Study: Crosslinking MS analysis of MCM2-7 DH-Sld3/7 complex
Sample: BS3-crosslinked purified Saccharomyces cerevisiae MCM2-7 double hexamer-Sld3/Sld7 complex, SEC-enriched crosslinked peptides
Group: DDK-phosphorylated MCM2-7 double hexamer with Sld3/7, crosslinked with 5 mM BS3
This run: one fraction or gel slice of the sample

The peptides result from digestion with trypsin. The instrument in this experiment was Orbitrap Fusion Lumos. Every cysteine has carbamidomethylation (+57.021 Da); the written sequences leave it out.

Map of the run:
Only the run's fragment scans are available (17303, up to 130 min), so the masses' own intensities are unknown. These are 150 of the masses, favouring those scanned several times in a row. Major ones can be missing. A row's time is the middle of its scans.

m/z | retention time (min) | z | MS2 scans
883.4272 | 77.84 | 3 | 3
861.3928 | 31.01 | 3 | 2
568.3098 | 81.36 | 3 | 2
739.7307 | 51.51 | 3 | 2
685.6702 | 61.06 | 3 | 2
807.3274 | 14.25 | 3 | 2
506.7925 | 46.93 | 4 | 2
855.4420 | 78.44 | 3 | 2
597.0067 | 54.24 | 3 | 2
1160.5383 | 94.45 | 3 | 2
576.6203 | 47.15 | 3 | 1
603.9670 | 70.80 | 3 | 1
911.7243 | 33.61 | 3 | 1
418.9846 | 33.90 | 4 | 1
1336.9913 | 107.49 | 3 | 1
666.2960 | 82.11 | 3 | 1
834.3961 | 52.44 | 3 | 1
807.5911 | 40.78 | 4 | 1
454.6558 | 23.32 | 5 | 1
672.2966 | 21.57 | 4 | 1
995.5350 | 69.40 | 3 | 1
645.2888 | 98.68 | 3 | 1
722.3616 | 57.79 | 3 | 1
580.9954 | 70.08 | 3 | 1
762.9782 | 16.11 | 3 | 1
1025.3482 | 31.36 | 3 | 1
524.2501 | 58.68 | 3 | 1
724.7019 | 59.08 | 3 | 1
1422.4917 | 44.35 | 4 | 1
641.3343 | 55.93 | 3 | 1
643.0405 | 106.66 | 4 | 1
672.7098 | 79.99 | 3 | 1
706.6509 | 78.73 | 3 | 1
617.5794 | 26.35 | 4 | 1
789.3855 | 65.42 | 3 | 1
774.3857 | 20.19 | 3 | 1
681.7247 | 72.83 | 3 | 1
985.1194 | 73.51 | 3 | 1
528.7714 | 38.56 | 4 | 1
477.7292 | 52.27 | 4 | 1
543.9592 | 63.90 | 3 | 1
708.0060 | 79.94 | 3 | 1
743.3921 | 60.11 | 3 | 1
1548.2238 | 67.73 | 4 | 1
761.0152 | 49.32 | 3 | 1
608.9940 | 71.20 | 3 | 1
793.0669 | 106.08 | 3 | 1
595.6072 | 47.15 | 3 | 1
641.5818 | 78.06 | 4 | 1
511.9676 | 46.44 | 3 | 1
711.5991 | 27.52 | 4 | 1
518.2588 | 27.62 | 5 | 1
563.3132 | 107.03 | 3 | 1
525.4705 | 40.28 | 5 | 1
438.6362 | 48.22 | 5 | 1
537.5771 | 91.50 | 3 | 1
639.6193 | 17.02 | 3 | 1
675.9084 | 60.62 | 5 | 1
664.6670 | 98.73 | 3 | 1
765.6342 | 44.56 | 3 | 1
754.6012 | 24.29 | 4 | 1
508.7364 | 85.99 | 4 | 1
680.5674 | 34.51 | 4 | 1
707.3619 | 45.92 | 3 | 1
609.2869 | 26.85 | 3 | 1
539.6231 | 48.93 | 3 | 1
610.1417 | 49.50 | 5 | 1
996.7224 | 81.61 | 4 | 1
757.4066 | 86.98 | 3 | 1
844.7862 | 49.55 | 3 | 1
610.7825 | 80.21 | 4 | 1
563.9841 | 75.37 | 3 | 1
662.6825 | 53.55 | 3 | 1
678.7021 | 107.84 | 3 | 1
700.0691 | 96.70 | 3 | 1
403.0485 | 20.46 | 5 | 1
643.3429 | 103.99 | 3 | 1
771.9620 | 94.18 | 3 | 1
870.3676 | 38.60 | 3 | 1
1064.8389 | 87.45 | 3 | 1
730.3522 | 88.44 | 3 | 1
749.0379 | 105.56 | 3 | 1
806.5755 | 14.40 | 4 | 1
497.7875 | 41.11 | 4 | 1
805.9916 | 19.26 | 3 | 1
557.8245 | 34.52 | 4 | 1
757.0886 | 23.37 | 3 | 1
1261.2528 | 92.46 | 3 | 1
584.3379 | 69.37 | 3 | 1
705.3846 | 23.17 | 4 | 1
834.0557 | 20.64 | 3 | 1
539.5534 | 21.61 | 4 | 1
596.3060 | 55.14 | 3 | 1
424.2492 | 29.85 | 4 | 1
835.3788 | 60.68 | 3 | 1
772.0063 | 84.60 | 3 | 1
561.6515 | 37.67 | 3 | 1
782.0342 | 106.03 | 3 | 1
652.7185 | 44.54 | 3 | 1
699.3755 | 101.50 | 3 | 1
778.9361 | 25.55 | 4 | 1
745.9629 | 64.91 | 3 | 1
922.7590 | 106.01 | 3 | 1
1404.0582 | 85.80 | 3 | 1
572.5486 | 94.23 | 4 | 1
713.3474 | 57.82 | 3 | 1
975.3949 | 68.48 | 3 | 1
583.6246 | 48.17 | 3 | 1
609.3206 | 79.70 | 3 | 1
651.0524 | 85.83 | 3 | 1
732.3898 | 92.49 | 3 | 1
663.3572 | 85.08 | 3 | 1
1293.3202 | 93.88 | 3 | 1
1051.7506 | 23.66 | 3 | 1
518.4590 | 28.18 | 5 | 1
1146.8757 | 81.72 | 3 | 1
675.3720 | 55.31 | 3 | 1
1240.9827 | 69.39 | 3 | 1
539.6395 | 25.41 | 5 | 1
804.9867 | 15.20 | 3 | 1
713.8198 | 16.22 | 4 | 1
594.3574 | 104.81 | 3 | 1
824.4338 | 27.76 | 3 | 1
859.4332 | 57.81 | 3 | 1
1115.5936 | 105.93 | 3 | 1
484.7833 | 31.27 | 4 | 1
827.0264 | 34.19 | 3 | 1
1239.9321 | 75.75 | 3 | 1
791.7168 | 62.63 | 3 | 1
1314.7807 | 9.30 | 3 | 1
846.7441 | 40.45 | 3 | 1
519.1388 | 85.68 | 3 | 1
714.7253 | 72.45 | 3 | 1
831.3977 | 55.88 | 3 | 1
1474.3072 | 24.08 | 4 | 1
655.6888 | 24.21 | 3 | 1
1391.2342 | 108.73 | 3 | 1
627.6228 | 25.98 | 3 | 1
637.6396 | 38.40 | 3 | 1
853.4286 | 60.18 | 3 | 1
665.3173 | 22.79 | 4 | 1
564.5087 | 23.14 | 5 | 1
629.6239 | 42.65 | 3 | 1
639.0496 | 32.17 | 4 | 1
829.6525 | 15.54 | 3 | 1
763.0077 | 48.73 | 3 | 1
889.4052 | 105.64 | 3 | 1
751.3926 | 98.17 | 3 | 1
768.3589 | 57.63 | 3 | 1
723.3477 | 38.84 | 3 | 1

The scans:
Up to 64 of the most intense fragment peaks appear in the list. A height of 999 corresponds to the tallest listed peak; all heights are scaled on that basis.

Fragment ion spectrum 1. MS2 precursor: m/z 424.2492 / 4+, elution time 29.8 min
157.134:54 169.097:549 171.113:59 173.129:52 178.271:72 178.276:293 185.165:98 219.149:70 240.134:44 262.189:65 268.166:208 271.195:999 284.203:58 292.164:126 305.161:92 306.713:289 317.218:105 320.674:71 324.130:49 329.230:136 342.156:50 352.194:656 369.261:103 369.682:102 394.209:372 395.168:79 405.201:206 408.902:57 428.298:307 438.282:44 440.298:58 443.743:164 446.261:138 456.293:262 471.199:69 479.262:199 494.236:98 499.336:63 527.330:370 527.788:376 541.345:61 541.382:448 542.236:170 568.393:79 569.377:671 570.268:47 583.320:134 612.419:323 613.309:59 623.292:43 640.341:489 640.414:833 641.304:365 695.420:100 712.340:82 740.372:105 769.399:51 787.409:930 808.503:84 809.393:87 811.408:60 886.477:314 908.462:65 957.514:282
Peptide matches:
1. LVRSIAPAVFGHEAVK (confidence 99%)
Protein: DNA replication licensing factor MCM6 (MCM6, P53091)
Identified fragments:
y3 317.218
y4 446.261
y5 583.320
y5²⁺ 292.164
y6 640.341
y6²⁺ 320.674
y7 787.409
y7²⁺ 394.209
y8 886.477
y8²⁺ 443.743
y9 957.514
y9²⁺ 479.262
y10²⁺ 527.788
y10³⁺ 352.194
b3 369.261
b4 456.293
b5 569.377
b6 640.414
b8 808.503
y7-H2O 769.399
b4-H2O 438.282
a2 185.165
a4 428.298
a5 541.382
a6 612.419
internal-AP 169.097
internal-AV 171.113
internal-APA 240.134
internal-PAV 268.166
internal-GHE 324.130
internal-FGH 342.156
internal-GHEA 395.168
internal-FGHE 471.199

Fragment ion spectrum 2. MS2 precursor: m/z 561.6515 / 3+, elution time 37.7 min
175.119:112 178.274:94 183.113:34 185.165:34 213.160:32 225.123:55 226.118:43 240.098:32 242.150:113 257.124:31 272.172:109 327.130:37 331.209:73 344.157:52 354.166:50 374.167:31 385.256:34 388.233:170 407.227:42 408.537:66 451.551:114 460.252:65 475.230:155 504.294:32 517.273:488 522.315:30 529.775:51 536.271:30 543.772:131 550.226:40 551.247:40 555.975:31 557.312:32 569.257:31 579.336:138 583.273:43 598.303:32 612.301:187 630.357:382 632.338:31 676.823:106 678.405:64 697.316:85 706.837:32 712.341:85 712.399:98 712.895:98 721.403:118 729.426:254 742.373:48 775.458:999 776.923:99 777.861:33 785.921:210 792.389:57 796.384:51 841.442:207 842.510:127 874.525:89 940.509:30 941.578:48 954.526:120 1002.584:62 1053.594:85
Peptide matches:
1. LQQEDKVIVLGEGVR (confidence 99%)
Protein: DNA replication licensing factor MCM4 (MCM4, P30665)
Identified fragments:
y1 175.119
y3 331.209
y4 460.252
y5 517.273
y6 630.357
y7 729.426
y8 842.510
y9 941.578
y13²⁺ 721.403
b2 242.150
b6 742.373
b7 841.442
b8 954.526
b9 1053.594
y7-NH3 712.399
y13-NH3²⁺ 712.895
y14-NH3²⁺ 776.923
b2-NH3 225.123
p-NH3³⁺ 555.975
internal-VI-CO 185.165
internal-VI 213.160
internal-QQ 257.124

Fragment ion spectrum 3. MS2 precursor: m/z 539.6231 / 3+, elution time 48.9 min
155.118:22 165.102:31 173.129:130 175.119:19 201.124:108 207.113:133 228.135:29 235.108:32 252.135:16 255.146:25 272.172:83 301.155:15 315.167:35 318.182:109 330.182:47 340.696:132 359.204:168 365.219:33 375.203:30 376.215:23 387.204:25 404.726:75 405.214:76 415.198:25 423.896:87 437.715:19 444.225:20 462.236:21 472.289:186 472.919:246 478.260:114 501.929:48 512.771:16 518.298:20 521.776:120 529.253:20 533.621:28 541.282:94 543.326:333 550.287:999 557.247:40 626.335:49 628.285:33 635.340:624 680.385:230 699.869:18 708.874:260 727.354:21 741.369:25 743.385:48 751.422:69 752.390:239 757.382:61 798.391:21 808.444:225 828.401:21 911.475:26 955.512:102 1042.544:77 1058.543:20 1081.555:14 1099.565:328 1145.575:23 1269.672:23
Peptide matches:
1. LSFK[Acetyl]GSFGAHALSPR (confidence 90%)
Protein: DNA replication licensing factor MCM3 (MCM3, P24279)
Identified fragments:
y1 175.119
y2 272.172
y3 359.204
y4 472.289
y5 543.326
y6 680.385
y6²⁺ 340.696
y7 751.422
y7²⁺ 376.215
y8 808.444
y8²⁺ 404.726
y9 955.512
y9²⁺ 478.260
y10 1042.544
y10²⁺ 521.776
y11 1099.565
y11²⁺ 550.287
y12 1269.672
y12²⁺ 635.340
y12³⁺ 423.896
y13²⁺ 708.874
y13³⁺ 472.919
y14²⁺ 752.390
y14³⁺ 501.929
b2 201.124
b4 518.298
b7²⁺ 405.214
b11 1145.575
y2-NH3 255.146
y4-NH3²⁺ 228.135
y10-H2O²⁺ 512.771
y11-H2O 1081.555
y11-H2O²⁺ 541.282
y12-H2O²⁺ 626.335
y13-H2O²⁺ 699.869
y14-H2O²⁺ 743.385
b3-H2O 330.182
a2 173.129
p-H2O³⁺ 533.621
internal-SF-CO 207.113
internal-SF 235.108
internal-K[Acetyl]GS 315.167
internal-FK[Acetyl] 318.182
internal-FK[Acetyl]G 375.203
internal-SFK[Acetyl]G 462.236

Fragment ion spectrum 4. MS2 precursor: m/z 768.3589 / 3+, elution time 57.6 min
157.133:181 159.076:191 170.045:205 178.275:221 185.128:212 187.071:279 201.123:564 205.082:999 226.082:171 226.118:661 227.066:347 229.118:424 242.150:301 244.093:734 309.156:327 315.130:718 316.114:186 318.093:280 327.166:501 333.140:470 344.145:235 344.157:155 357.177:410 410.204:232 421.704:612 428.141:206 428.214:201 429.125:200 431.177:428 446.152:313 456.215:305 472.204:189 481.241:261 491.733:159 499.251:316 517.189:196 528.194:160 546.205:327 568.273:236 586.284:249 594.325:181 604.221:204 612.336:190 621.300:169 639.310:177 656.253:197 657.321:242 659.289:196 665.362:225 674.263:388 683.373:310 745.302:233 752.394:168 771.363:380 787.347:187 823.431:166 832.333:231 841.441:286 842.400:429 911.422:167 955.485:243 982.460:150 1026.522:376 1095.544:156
Peptide matches:
1. LAPQTTASANASAQDSDIDLQDA (confidence 90%)
Protein: a variant or close relative of DNA replication licensing factor MCM7 (MCM7, P38132)
Identified fragments:
y2 205.082
y3 333.140
b2 185.128
b6 612.336
b7 683.373
b9 841.441
b10 955.485
b11 1026.522
y2-H2O 187.071
y3-H2O 315.130
y3-NH3 316.114
y4-H2O 428.214
b6-H2O 594.325
b7-H2O 665.362
b8-H2O 752.394
b9-H2O 823.431
b12-H2O 1095.544
a2 157.133
internal-PQT-H2O 309.156
internal-DSD 318.093
internal-PQT 327.166
internal-DID 344.145
internal-ASAN 344.157
internal-DLQ 357.177
internal-DSDI 431.177
internal-QDSD 446.152
internal-DLQD 472.204
internal-PQTTA 499.251
internal-PQTTAS 586.284

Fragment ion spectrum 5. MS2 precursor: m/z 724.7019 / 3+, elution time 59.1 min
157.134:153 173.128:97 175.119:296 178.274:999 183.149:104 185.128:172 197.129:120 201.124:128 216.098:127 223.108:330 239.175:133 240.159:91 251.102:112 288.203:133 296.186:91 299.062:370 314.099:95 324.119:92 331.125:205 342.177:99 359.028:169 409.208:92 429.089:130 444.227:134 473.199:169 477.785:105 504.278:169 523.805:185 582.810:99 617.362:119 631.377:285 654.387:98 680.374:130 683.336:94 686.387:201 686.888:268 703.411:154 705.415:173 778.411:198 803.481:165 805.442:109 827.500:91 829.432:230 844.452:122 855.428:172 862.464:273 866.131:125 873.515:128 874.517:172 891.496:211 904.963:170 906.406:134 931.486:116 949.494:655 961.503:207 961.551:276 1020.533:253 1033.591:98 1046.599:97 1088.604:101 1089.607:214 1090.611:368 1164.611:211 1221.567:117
Peptide matches:
1. AASQDPIGGLNQASGTSLSEIR (confidence 90%)
Protein: Minichromosome maintenance protein 5 (MCM5, P29496)
Identified fragments:
y1 175.119
y2 288.203
y4 504.278
y5 617.362
y7 805.442
y8 862.464
y9 949.494
y10 1020.533
b5 473.199
b7 683.336
y6-H2O 686.387
y8-H2O 844.452
y9-H2O 931.486
internal-ASG 216.098
internal-SQD 331.125
internal-GGLN 342.177

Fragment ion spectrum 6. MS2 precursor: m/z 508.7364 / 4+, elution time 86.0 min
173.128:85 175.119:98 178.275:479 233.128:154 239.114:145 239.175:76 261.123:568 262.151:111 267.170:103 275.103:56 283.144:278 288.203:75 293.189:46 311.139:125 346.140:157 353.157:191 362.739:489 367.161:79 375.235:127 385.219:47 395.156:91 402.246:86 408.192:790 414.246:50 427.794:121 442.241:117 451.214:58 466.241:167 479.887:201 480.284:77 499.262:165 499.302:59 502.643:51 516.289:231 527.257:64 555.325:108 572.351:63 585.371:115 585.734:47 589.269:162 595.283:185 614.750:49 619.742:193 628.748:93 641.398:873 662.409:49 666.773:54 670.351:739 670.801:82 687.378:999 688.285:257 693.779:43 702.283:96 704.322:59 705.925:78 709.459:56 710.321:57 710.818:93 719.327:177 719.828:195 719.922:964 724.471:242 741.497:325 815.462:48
Peptide matches:
1. THNLEPYFESFINNLR with a calcium ion in place of two protons (+37.947 Da); the site is not settled (confidence 90%)
Identified fragments:
y1 175.119
y2 288.203
y3 402.246
y4 516.289
y9²⁺ 589.269
y10²⁺ 670.801
y11²⁺ 719.327
b2 239.114
b3 353.157
b4 466.241
b5 595.283
b10²⁺ 628.748
b11²⁺ 702.283
y3-NH3 385.219
y4-NH3 499.262
y11-H2O²⁺ 710.321
y11-NH3²⁺ 710.818
b10-H2O²⁺ 619.742
y11²⁺ M+1 719.828

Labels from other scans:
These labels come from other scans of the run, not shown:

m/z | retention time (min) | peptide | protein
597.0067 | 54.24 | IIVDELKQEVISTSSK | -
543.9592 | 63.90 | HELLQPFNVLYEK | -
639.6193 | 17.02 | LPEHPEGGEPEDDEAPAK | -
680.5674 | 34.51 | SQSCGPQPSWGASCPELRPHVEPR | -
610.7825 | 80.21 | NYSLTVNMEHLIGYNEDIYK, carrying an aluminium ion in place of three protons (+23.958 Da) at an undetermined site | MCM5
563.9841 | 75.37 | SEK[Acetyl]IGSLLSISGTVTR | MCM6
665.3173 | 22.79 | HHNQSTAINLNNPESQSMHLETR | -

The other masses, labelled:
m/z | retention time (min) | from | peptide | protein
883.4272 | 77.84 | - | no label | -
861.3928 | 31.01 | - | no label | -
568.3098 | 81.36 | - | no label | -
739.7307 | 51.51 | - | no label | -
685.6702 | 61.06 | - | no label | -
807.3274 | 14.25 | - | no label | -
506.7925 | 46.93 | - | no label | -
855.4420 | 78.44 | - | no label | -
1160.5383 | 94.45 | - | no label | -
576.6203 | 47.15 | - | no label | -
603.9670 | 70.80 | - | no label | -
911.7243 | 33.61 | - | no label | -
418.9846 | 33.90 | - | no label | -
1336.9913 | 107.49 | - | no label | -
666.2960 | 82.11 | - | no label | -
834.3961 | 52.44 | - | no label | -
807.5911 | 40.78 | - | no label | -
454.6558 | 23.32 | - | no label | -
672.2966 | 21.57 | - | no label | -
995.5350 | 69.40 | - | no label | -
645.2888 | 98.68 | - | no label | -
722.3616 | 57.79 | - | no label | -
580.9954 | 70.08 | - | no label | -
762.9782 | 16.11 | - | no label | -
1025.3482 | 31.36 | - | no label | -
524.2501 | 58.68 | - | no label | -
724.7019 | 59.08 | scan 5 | AASQDPIGGLNQASGTSLSEIR | MCM5
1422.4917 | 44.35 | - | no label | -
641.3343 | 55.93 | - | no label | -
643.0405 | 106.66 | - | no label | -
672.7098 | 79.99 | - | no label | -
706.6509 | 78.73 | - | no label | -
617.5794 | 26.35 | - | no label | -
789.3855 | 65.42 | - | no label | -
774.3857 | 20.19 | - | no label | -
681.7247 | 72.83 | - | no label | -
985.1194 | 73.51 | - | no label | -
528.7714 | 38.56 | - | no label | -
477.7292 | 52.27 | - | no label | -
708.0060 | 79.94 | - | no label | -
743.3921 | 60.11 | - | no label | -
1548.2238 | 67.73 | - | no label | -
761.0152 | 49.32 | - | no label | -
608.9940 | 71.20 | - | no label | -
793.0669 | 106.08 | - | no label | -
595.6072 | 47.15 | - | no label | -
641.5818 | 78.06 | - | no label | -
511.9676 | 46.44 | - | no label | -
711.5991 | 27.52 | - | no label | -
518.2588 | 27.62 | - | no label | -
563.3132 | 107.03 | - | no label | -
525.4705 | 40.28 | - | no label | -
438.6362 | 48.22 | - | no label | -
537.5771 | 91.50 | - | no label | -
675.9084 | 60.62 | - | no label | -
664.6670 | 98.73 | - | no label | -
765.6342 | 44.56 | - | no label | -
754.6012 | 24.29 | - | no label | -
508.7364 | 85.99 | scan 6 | THNLEPYFESFINNLR, carrying a calcium ion in place of two protons (+37.947 Da) at an undetermined site | -
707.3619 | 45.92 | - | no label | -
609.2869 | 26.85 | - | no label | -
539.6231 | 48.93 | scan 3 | LSFK[Acetyl]GSFGAHALSPR | MCM3
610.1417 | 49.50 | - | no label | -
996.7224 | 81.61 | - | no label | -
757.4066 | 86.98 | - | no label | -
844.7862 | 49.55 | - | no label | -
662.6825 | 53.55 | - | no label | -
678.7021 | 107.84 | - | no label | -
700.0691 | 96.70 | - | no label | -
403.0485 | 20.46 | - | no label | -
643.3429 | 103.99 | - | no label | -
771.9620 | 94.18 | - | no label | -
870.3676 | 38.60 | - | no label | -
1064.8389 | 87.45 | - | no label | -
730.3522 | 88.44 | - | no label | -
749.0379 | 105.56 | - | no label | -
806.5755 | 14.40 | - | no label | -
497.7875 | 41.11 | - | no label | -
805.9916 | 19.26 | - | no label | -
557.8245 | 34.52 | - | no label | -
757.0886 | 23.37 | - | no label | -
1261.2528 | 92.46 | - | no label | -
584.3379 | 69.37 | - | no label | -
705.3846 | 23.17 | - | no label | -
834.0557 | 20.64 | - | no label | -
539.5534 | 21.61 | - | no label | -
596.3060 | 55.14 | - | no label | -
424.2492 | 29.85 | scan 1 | LVRSIAPAVFGHEAVK | MCM6
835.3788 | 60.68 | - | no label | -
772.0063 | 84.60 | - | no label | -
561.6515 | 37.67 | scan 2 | LQQEDKVIVLGEGVR | MCM4
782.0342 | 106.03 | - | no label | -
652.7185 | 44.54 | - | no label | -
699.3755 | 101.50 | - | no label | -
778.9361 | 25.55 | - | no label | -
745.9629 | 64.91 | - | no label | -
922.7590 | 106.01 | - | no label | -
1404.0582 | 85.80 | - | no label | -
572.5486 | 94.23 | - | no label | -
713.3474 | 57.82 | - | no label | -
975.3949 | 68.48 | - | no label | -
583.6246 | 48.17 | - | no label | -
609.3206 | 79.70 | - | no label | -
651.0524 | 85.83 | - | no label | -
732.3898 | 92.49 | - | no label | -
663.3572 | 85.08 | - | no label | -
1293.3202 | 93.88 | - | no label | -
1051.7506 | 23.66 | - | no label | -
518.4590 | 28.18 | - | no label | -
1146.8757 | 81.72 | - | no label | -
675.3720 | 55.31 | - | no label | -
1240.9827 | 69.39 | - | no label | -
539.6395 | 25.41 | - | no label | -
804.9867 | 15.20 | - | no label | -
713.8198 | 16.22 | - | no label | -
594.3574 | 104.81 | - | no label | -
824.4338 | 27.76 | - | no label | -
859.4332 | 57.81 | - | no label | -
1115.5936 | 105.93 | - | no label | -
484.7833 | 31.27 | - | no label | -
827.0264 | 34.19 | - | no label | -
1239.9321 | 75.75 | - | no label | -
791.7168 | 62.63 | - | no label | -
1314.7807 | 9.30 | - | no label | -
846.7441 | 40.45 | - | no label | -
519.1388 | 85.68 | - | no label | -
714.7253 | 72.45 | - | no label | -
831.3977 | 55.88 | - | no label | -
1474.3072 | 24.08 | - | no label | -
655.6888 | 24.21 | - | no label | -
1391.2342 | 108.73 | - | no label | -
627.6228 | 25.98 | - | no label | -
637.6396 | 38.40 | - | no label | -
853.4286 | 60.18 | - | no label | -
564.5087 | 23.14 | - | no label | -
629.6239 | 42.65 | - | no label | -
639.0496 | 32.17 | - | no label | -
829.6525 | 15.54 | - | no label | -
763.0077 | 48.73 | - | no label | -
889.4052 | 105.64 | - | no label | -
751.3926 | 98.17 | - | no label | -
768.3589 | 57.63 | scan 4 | LAPQTTASANASAQDSDIDLQDA | a variant or close relative of MCM7
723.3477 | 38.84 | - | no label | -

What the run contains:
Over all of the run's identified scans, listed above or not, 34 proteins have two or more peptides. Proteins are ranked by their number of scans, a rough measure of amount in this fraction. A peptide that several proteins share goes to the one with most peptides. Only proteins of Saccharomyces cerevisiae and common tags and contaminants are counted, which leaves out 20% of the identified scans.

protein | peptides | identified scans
DNA replication licensing factor MCM3 (MCM3, P24279) | 68 | 374
DNA replication licensing factor MCM2 (MCM2, P29469) | 61 | 369
DNA replication licensing factor MCM6 (MCM6, P53091) | 55 | 354
DNA replication licensing factor MCM7 (MCM7, P38132) | 50 | 266
Minichromosome maintenance protein 5 (MCM5, P29496) | 56 | 209
DNA replication licensing factor MCM4 (MCM4, P30665) | 49 | 169
Albumin (ALB, P02769, Bos taurus), a common contaminant | 40 | 154
DNA replication regulator SLD3 (SLD3, P53135) | 37 | 70
Protease 1 (P15636, Achromobacter lyticus), a common contaminant | 11 | 49
Mitochondrial morphogenesis protein SLD7 (SLD7, Q08457) | 21 | 39
Cell division control protein 7 (CDC7, P06243) | 8 | 21
Cell division control protein 45 (CDC45, Q08032) | 12 | 20
Heat shock protein SSA1 (SSA1, P10591) | 8 | 9
DDK kinase regulatory subunit DBF4 (DBF4, P32325) | 7 | 9
Origin recognition complex subunit 4 (ORC4, P54791) | 4 | 5
Origin recognition complex subunit 2 (ORC2, P32833) | 4 | 4
Origin recognition complex subunit 5 (ORC5, P50874) | 4 | 4
Cell division control protein 48 (CDC48, P25694) | 4 | 4
Ribosome-associated molecular chaperone SSB2 (SSB2, P40150) | 3 | 4
Serine/threonine-protein kinase MEC1 (MEC1, P38111) | 3 | 4
Heat shock protein 60, mitochondrial (HSP60, P19882) | 3 | 3
Elongation factor 2 (EFT1, P32324) | 3 | 3
ATP-dependent 6-phosphofructokinase subunit alpha (PFK1, P16861) | 3 | 3
Origin recognition complex subunit 3 (ORC3, P54790) | 3 | 3
26S proteasome regulatory subunit RPN1 (RPN1, P38764) | 3 | 3
Maltose/maltodextrin-binding periplasmic protein (malE, P0AEX9, Escherichia coli) | 3 | 3
Fructose-bisphosphate aldolase (FBA1, P14540) | 2 | 3
Small ribosomal subunit protein uS11A (RPS14A, P06367) (or a close relative) | 2 | 2
RuvB-like protein 2 (RVB2, Q12464) | 2 | 2
Bifunctional protein GAL10 (GAL10, P04397) | 2 | 2
E3 ubiquitin-protein ligase TOM1 (TOM1, Q03280) | 2 | 2
Elongator complex protein 1 (IKI3, Q06706) | 2 | 2
Heat shock protein 26 (HSP26, P15992) | 2 | 2
Streptavidin (P22629, Streptomyces avidinii), a common contaminant | 2 | 2